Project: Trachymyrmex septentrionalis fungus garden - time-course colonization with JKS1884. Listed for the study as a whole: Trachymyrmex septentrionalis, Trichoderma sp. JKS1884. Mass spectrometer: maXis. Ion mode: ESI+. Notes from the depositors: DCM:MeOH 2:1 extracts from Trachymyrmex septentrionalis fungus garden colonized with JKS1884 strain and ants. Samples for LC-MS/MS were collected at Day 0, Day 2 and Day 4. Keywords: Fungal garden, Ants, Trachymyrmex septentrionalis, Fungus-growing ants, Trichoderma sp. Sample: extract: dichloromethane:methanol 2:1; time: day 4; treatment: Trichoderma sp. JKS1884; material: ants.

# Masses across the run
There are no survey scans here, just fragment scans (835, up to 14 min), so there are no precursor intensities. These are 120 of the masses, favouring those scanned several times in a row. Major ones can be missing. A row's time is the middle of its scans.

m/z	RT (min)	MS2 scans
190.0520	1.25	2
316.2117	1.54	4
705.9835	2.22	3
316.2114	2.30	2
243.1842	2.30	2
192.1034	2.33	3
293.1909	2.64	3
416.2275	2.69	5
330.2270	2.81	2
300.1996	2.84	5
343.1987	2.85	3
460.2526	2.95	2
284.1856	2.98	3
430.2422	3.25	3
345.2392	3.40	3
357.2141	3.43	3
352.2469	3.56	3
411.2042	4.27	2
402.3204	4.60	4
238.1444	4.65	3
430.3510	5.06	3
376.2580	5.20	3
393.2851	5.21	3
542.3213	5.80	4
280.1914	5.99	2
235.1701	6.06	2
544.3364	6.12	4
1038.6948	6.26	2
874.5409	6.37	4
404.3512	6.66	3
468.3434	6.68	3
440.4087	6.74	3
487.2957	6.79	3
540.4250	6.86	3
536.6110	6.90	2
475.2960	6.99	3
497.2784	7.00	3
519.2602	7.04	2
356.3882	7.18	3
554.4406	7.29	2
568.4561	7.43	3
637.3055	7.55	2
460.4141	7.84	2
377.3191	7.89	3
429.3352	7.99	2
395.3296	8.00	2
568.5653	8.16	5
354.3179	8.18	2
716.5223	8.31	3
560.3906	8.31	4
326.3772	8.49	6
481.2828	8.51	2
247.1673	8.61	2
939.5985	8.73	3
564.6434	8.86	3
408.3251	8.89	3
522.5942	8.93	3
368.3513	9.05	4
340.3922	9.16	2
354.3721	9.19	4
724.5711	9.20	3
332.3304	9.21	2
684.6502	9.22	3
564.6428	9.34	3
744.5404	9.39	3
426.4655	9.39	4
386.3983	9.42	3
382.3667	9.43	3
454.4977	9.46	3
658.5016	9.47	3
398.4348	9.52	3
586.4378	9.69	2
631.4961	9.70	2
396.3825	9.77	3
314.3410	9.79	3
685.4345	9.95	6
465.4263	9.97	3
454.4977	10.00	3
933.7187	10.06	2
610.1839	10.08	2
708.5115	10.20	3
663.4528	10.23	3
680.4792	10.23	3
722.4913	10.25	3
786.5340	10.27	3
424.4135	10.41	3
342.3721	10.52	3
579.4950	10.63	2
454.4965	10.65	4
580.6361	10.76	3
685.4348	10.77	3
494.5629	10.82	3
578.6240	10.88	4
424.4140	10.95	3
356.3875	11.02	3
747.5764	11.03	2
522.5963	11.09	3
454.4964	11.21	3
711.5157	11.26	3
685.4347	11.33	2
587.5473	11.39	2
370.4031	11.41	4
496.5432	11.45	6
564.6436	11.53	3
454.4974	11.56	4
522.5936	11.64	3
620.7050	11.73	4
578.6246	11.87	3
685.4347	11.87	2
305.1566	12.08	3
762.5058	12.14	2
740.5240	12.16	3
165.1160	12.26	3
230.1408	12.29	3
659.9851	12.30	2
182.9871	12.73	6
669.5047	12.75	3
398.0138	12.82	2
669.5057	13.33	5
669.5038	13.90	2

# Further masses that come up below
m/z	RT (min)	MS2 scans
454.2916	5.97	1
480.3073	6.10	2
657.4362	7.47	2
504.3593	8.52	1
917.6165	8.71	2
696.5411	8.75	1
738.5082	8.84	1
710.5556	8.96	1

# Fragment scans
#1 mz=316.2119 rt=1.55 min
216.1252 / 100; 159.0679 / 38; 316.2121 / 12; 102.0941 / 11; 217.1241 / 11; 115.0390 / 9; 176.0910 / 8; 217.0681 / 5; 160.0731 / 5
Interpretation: C16H30NO5+; most likely C16H29NO5 as [M+H]+. No structure assigned. This scan alone may not settle the call. Estimated probability 0.82.
Annotated peaks:
115.0390 = C5H7O3+
159.0679 = C10H9NO+•
216.1252 = C10H18NO4+
217.1241 = C14H17O2+
316.2121 = C16H30NO5+ (precursor)
Ranked candidates for C16H29NO5 [M+H]+:
COC(=O)CCC(=O)OCCN1C(C)(C)CC(O)CC1(C)C, p=0.39
C=C(CC(=O)OC)OOCCN1C(C)(C)CC(O)CC1(C)C, p=0.08
not listed, p=0.53

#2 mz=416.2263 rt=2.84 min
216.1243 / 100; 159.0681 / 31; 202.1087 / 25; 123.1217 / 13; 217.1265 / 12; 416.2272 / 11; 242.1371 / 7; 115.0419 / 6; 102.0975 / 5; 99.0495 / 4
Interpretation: C20H34NO8+; most likely C20H33NO8 as [M+H]+. No structure assigned. Estimated probability 0.98.
Annotated peaks:
159.0681 = C10H9NO+•
202.1087 = C9H16NO4+
216.1243 = C10H18NO4+
416.2272 = C20H34NO8+ (precursor)
Ranked candidates for C20H33NO8 [M+H]+:
COC(=O)CCC(=O)OCCN1C(C)(C)CC(OC(=O)CCC(=O)O)CC1(C)C (in silico), p=0.17
not listed, p=0.83

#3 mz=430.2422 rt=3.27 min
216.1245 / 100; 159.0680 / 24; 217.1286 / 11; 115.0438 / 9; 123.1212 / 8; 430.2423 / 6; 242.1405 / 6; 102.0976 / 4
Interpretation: [M+H]+ of C21H35NO8, probably COC(=O)CCC(=O)OCCN1C(C)(C)CC(OC(=O)CCC(=O)OC)CC1(C)C. Estimated probability 0.77.
Annotated peaks:
159.0680 = C10H9NO+•
216.1245 = C10H18NO4+
242.1405 = C12H20NO4+
430.2423 = C21H36NO8+ (precursor)
Ranked candidates for C21H35NO8 [M+H]+:
COC(=O)CCC(=O)OCCN1C(C)(C)CC(OC(=O)CCC(=O)OC)CC1(C)C, p=0.77
not listed, p=0.23

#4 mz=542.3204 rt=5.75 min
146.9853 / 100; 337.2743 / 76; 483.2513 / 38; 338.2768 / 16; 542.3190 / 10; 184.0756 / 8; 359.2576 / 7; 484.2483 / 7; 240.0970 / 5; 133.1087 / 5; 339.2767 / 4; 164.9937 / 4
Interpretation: C26H50NNaO7P+; most likely C26H50NO7P as [M+Na]+. No structure assigned. Estimated probability 0.97. Class: Glycerophospholipids.
Annotated peaks:
146.9853 = C4H4O4P+
164.9937 = C2H7NaO5P+
184.0756 = C12H10NO+
483.2513 = C23H41NaO7P+ (loss of C3H9N)
484.2483 = C22H40NNaO7P+ (loss of C4H10)
542.3190 = C26H50NNaO7P+ (precursor)

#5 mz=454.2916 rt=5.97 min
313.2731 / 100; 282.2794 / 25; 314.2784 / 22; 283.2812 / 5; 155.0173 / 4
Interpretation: Lipid: LPE 16:0 (C21H44NO7P, [M+H]+).
Annotated peaks:
282.2794 = C18H36NO+

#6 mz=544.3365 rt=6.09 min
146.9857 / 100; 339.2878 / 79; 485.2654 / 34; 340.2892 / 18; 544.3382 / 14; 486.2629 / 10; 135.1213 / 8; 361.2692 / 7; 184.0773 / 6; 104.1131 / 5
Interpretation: C26H52NNaO7P+; most likely C26H52NO7P as [M+Na]+. No structure assigned. Estimated probability 0.94.
Annotated peaks:
146.9857 = C4H4O4P+
184.0773 = C12H10NO+
339.2878 = C19H40NaO3+
485.2654 = C23H43NaO7P+ (loss of C3H9N)
486.2629 = C22H42NNaO7P+ (loss of C4H10)
544.3382 = C26H52NNaO7P+ (precursor)

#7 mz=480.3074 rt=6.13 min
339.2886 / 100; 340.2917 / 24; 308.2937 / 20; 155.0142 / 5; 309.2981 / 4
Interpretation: Lipid: LPE 18:1 (C23H46NO7P, [M+H]+).

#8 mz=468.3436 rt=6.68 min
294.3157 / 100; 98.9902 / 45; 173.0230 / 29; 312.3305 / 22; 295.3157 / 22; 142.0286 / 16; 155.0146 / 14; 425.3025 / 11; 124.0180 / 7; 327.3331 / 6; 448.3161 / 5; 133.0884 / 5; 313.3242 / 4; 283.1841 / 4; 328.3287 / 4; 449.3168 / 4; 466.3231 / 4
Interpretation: Probably LPE O-18:0, C23H50NO6P, as [M+H]+. Estimated probability 0.82.
Annotated peaks:
294.3157 = C20H40N+
425.3025 = C21H46O6P+ (loss of C2H5N)

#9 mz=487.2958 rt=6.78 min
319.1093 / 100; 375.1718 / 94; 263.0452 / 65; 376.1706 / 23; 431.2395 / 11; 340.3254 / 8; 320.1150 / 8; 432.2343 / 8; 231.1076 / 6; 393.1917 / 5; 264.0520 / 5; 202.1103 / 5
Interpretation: Tentatively CC(C)(C)c1cc2c(c(C(C)(C)C)c1)OP(=O)(O)Oc1c(cc(C(C)(C)C)cc1C(C)(C)C)C2 (C29H43O4P, [M+H]+). Estimated probability 0.56.
Annotated peaks:
319.1093 = C17H20O4P+
375.1718 = C21H28O4P+
431.2395 = C25H36O4P+ (loss of C4H8)
Ranked candidates for C29H43O4P [M+H]+:
CC(C)(C)c1cc2c(c(C(C)(C)C)c1)OP(=O)(O)Oc1c(cc(C(C)(C)C)cc1C(C)(C)C)C2, p=0.56
not listed, p=0.44

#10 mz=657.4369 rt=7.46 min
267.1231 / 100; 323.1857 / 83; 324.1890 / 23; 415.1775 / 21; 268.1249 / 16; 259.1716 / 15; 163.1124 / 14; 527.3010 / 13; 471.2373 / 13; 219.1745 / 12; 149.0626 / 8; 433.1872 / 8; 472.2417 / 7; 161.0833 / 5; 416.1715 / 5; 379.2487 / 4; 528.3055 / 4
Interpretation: Tentatively CC(C)(C)c1cc(CCC(=O)OCC(CO)(CO)COC(=O)CCc2cc(C(C)(C)C)c(O)c(C(C)(C)C)c2)cc(C(C)(C)C)c1O (C39H60O8, [M+H]+). Estimated probability 0.65.
Annotated peaks:
163.1124 = C11H15O+
219.1745 = C15H23O+
259.1716 = C17H23O2+
267.1231 = C14H19O5+
323.1857 = C18H27O5+
379.2487 = C22H35O5+
415.1775 = C23H27O7+
433.1872 = C23H29O8+
471.2373 = C27H35O7+
527.3010 = C31H43O7+
Ranked candidates for C39H60O8 [M+H]+:
CC(C)(C)c1cc(CCC(=O)OCC(CO)(CO)COC(=O)CCc2cc(C(C)(C)C)c(O)c(C(C)(C)C)c2)cc(C(C)(C)C)c1O, p=0.65
CC(C)(C)c1cc(CCC(=O)OCC(C)(COC(=O)CCc2cc(C(C)(C)C)c(O)c(C(C)(C)C)c2)C(O)O)cc(C(C)(C)C)c1O, p=0.07
not listed, p=0.28

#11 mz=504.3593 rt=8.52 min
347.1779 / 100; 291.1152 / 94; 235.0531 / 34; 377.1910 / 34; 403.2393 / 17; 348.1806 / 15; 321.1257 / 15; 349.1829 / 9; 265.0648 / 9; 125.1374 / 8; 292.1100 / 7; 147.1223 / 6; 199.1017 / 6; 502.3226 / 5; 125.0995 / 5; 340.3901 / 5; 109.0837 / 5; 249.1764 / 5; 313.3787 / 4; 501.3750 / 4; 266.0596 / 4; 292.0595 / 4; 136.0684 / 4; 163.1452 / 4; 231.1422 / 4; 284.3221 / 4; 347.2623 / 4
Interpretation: Tentatively bis(2,4-ditert-butylphenyl) ethyl phosphite, CCOP(Oc1ccc(C(C)(C)C)cc1C(C)(C)C)Oc1ccc(C(C)(C)C)cc1C(C)(C)C (C30H47O3P, [M+NH4]+). This scan alone may not settle the call. Estimated probability 0.58.
Annotated peaks:
235.0531 = C12H12O3P+
291.1152 = C16H20O3P+
292.1100 = C15H19NO3P+
347.1779 = C20H28O3P+
403.2393 = C24H36O3P+
Ranked candidates for C30H47O3P [M+NH4]+:
bis(2,4-ditert-butylphenyl) ethyl phosphite, CCOP(Oc1ccc(C(C)(C)C)cc1C(C)(C)C)Oc1ccc(C(C)(C)C)cc1C(C)(C)C, p=0.58
not listed, p=0.42

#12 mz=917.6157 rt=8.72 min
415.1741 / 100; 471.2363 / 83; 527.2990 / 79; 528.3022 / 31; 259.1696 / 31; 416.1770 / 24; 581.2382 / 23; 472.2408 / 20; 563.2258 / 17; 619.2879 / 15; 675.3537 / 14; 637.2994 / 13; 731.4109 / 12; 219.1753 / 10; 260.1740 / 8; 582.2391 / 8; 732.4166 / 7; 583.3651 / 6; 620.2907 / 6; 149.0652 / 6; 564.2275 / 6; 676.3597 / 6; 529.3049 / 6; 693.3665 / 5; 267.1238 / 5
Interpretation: Tentatively CC(C)(C)c1cc(CCC(=O)OCC(CO)(COC(=O)CCc2cc(C(C)(C)C)c(O)c(C(C)(C)C)c2)COC(=O)CCc2cc(C(C)(C)C)c(O)c(C(C)(C)C)c2)cc(C(C)(C)C)c1O (C56H84O10, [M+H]+). This scan alone may not settle the call. Estimated probability 0.68.
Annotated peaks:
219.1753 = C15H23O+
259.1696 = C17H23O2+
267.1238 = C14H19O5+
415.1741 = C30H23O2+
471.2363 = C34H31O2+
581.2382 = C32H37O10+
583.3651 = C35H51O7+
675.3537 = C40H51O9+
693.3665 = C40H53O10+
Ranked candidates for C56H84O10 [M+H]+:
CC(C)(C)c1cc(CCC(=O)OCC(CO)(COC(=O)CCc2cc(C(C)(C)C)c(O)c(C(C)(C)C)c2)COC(=O)CCc2cc(C(C)(C)C)c(O)c(C(C)(C)C)c2)cc(C(C)(C)C)c1O, p=0.68
not listed, p=0.32

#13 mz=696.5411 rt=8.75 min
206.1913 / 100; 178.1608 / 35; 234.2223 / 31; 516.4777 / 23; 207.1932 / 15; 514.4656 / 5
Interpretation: Tentatively the lipid HexCer 34:3;O2 (C40H73NO8, [M+H]+). Estimated probability 0.58.
Annotated peaks:
178.1608 = C12H20N+
206.1913 = C14H24N+
234.2223 = C16H28N+
514.4656 = C34H60NO2+

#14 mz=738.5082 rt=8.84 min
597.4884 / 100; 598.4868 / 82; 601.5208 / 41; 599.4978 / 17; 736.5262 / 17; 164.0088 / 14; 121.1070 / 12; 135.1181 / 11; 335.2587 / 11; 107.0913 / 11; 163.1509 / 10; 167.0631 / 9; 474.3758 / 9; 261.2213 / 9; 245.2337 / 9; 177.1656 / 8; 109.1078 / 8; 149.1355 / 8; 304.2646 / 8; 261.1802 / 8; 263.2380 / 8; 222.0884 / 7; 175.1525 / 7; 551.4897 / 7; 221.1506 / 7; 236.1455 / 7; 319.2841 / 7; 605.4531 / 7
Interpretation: Fragments are those of a phosphatidylethanolamine. Mass fits PE 36:5, C41H72NO8P, as [M+H]+.
Annotated peaks:
135.1181 = C10H15+
177.1656 = C13H21+
236.1455 = C17H18N+
261.2213 = C18H29O+
263.2380 = C18H31O+
304.2646 = C20H34NO+
319.2841 = C18H39O4+
335.2587 = C21H35O3+
474.3758 = C26H53NO4P+
601.5208 = C39H69O4+

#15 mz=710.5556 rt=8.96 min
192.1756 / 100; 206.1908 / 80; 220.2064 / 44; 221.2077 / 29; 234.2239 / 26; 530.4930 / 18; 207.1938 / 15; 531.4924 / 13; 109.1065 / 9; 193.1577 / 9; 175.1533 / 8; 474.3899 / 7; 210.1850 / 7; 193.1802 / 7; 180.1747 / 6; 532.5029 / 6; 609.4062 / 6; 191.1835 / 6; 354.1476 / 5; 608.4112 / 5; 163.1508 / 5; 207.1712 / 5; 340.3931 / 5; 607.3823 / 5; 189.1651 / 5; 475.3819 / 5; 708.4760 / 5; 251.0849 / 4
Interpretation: Probably HexCer 35:3;O2, C41H75NO8, as [M+H]+. Estimated probability 0.75.
Annotated peaks:
180.1747 = C12H22N+
189.1651 = C14H21+
192.1756 = C13H22N+
206.1908 = C14H24N+
210.1850 = C13H24NO+
220.2064 = C15H26N+
234.2239 = C16H28N+
475.3819 = C30H51O4+
531.4924 = C39H63+

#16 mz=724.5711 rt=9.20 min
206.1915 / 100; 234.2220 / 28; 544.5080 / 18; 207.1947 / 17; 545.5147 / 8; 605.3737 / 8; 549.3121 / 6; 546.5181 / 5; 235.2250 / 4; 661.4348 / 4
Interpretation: Tentatively the lipid HexCer 36:3;O2 (C42H77NO8, [M+H]+). Estimated probability 0.65.
Annotated peaks:
206.1915 = C14H24N+
234.2220 = C16H28N+
545.5147 = C33H69O5+

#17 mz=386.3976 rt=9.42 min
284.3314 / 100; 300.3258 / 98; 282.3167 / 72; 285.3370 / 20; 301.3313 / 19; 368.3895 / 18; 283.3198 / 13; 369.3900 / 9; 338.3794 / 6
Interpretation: C24H52NO2+; most likely C24H51NO2 as [M+H]+. No structure assigned. Estimated probability 0.72.
Annotated peaks:
282.3167 = C19H40N+
284.3314 = C19H42N+
300.3258 = C19H42NO+ (loss of C5H10O)
338.3794 = C23H48N+ (loss of CH4O2)
368.3895 = C24H50NO+ (loss of H2O)

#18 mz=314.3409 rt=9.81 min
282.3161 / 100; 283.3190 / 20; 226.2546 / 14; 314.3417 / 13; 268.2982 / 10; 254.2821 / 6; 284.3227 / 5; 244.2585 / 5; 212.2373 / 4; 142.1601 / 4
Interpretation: C20H44NO+; most likely C20H43NO as [M+H]+. No structure assigned. Estimated probability 0.91.
Annotated peaks:
142.1601 = C9H20N+
212.2373 = C14H30N+
226.2546 = C15H32N+ (loss of C5H12O)
282.3161 = C19H40N+ (loss of CH4O)
314.3417 = C20H44NO+ (precursor)

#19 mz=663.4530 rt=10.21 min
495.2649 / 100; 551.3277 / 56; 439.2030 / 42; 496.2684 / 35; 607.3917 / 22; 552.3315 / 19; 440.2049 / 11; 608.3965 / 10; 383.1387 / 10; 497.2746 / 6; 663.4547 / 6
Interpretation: C42H63O4P, seen as [M+H]+. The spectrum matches Tris(2,4-di-tert-butylphenyl)phosphate, CC(C)(C)c1ccc(OP(=O)(Oc2ccc(C(C)(C)C)cc2C(C)(C)C)Oc2ccc(C(C)(C)C)cc2C(C)(C)C)c(C(C)(C)C)c1 (MSI level 2).
Annotated peaks:
439.2030 = C26H32O4P+
551.3277 = C34H48O4P+
607.3917 = C38H56O4P+ (loss of C4H8)
663.4547 = C42H64O4P+ (precursor)

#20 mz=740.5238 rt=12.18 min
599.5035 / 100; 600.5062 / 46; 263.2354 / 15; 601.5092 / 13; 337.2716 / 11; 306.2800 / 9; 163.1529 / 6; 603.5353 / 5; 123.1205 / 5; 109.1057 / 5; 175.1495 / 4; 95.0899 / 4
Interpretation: phosphatidylethanolamine; PE 36:4; C41H74NO8P; [M+H]+.
Annotated peaks:
175.1495 = C13H19+
306.2800 = C20H36NO+
599.5035 = C39H67O4+
603.5353 = C39H71O4+

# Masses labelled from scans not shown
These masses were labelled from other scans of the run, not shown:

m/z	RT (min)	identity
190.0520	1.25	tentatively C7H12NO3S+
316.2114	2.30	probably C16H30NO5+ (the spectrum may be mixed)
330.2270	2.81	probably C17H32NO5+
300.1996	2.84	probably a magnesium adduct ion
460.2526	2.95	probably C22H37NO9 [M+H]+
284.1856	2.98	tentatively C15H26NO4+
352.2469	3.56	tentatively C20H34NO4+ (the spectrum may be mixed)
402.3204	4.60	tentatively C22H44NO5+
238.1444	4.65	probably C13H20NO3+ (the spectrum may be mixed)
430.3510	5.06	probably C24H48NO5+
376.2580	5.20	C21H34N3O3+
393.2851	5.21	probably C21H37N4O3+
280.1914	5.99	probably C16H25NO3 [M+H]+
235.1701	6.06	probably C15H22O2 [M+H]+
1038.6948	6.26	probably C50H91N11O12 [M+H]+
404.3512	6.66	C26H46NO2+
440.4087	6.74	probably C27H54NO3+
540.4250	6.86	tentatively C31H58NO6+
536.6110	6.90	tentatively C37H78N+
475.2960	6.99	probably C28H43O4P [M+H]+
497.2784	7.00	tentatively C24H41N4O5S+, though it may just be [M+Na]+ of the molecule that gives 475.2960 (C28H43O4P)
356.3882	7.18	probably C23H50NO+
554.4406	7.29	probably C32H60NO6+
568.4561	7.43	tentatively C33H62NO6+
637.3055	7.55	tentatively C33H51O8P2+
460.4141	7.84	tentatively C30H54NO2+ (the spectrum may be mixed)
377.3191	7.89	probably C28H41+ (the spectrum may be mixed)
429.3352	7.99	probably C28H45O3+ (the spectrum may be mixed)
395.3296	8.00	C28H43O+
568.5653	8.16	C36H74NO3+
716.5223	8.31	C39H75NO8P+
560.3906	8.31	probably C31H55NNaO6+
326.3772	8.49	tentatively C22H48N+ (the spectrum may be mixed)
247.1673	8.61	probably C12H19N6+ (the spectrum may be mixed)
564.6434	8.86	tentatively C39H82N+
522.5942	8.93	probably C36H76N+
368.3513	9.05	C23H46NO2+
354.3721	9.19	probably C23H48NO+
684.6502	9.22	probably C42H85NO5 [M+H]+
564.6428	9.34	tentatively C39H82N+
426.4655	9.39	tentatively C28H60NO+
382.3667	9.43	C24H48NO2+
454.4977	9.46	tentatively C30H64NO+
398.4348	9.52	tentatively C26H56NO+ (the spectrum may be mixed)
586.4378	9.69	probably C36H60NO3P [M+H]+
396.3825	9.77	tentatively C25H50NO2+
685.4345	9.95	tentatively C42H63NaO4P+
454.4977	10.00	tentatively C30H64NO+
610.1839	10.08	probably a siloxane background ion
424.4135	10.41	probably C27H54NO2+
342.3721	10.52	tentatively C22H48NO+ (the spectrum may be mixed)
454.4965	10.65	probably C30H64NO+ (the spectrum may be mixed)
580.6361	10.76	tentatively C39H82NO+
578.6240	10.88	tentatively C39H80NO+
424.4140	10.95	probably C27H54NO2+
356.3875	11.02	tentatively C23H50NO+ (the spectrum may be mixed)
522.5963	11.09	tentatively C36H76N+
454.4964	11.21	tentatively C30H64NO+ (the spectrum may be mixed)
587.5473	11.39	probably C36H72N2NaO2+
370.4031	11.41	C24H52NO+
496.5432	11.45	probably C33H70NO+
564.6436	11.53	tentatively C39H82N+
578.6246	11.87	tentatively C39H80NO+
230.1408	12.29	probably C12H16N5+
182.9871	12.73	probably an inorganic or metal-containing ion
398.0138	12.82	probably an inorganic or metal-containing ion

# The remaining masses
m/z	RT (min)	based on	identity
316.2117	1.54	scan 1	probably C16H29NO5 [M+H]+
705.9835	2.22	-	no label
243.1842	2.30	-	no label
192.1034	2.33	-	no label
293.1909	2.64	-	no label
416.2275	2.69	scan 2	probably C20H33NO8 [M+H]+
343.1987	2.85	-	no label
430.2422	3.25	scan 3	likely COC(=O)CCC(=O)OCCN1C(C)(C)CC(OC(=O)CCC(=O)OC)CC1(C)C, C21H35NO8 [M+H]+, usually a lab contaminant
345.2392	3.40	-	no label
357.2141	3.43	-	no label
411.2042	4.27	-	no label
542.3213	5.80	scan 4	probably C26H50NO7P [M+Na]+
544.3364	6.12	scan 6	probably C26H52NO7P [M+Na]+
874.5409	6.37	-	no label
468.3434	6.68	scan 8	likely LPE O-18:0, C23H50NO6P [M+H]+
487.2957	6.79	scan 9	tentatively CC(C)(C)c1cc2c(c(C(C)(C)C)c1)OP(=O)(O)Oc1c(cc(C(C)(C)C)cc1C(C)(C)C)C2, C29H43O4P [M+H]+, usually a lab contaminant
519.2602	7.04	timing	probably [M+2Na-H]+ of the molecule that gives 475.2960 (C28H43O4P)
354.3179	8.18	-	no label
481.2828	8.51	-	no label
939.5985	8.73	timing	probably [M+Na]+ of the molecule that gives 917.6165 (C56H84O10), usually a lab contaminant
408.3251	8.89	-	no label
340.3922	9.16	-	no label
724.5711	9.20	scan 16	tentatively HexCer 36:3;O2, C42H77NO8 [M+H]+
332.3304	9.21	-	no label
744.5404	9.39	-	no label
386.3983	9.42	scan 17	probably C24H51NO2 [M+H]+
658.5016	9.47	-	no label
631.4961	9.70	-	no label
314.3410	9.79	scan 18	probably C20H43NO [M+H]+
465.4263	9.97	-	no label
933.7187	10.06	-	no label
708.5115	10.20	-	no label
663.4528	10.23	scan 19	putatively Tris(2,4-di-tert-butylphenyl)phosphate, C42H63O4P [M+H]+, usually a lab contaminant
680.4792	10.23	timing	probably [M+NH4]+ of the molecule that gives 663.4528 (putatively Tris(2,4-di-tert-butylphenyl)phosphate), usually a lab contaminant
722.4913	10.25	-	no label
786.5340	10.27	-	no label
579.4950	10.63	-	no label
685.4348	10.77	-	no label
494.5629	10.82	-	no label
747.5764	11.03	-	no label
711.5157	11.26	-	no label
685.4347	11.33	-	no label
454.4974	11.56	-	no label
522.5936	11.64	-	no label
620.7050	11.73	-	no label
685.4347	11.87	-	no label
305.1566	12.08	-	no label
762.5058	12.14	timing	probably [M+Na]+ of the molecule that gives 740.5240 (PE 36:4)
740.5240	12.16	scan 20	PE 36:4, C41H74NO8P [M+H]+
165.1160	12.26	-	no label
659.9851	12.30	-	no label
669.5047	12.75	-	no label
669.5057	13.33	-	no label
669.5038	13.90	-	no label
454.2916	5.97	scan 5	LPE 16:0, C21H44NO7P [M+H]+
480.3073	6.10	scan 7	LPE 18:1, C23H46NO7P [M+H]+
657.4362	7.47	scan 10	tentatively CC(C)(C)c1cc(CCC(=O)OCC(CO)(CO)COC(=O)CCc2cc(C(C)(C)C)c(O)c(C(C)(C)C)c2)cc(C(C)(C)C)c1O, C39H60O8 [M+H]+, usually a lab contaminant
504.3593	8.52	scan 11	tentatively bis(2,4-ditert-butylphenyl) ethyl phosphite, C30H47O3P [M+NH4]+, usually a lab contaminant
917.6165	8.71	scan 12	tentatively CC(C)(C)c1cc(CCC(=O)OCC(CO)(COC(=O)CCc2cc(C(C)(C)C)c(O)c(C(C)(C)C)c2)COC(=O)CCc2cc(C(C)(C)C)c(O)c(C(C)(C)C)c2)cc(C(C)(C)C)c1O, C56H84O10 [M+H]+, usually a lab contaminant
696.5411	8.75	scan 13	tentatively HexCer 34:3;O2, C40H73NO8 [M+H]+
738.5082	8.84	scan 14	PE 36:5, C41H72NO8P [M+H]+
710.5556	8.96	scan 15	likely HexCer 35:3;O2, C41H75NO8 [M+H]+

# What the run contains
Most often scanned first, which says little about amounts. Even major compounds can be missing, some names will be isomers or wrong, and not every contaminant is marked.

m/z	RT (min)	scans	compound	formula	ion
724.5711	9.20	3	tentatively HexCer 36:3;O2	C42H77NO8	[M+H]+
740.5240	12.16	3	PE 36:4	C41H74NO8P	[M+H]+
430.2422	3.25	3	likely COC(=O)CCC(=O)OCCN1C(C)(C)CC(OC(=O)CCC(=O)OC)CC1(C)C, usually a lab contaminant	C21H35NO8	[M+H]+
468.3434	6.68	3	likely LPE O-18:0	C23H50NO6P	[M+H]+
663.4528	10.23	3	putatively Tris(2,4-di-tert-butylphenyl)phosphate, usually a lab contaminant	C42H63O4P	[M+H]+
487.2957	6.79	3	tentatively CC(C)(C)c1cc2c(c(C(C)(C)C)c1)OP(=O)(O)Oc1c(cc(C(C)(C)C)cc1C(C)(C)C)C2, usually a lab contaminant	C29H43O4P	[M+H]+
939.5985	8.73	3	tentatively CC(C)(C)c1cc(CCC(=O)OCC(CO)(COC(=O)CCc2cc(C(C)(C)C)c(O)c(C(C)(C)C)c2)COC(=O)CCc2cc(C(C)(C)C)c(O)c(C(C)(C)C)c2)cc(C(C)(C)C)c1O, usually a lab contaminant	C56H84O10	probably [M+Na]+
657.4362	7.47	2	tentatively CC(C)(C)c1cc(CCC(=O)OCC(CO)(CO)COC(=O)CCc2cc(C(C)(C)C)c(O)c(C(C)(C)C)c2)cc(C(C)(C)C)c1O, usually a lab contaminant	C39H60O8	[M+H]+
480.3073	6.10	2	LPE 18:1	C23H46NO7P	[M+H]+
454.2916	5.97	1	LPE 16:0	C21H44NO7P	[M+H]+
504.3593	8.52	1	tentatively bis(2,4-ditert-butylphenyl) ethyl phosphite, usually a lab contaminant	C30H47O3P	[M+NH4]+
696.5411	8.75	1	tentatively HexCer 34:3;O2	C40H73NO8	[M+H]+
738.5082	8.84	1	PE 36:5	C41H72NO8P	[M+H]+
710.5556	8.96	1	likely HexCer 35:3;O2	C41H75NO8	[M+H]+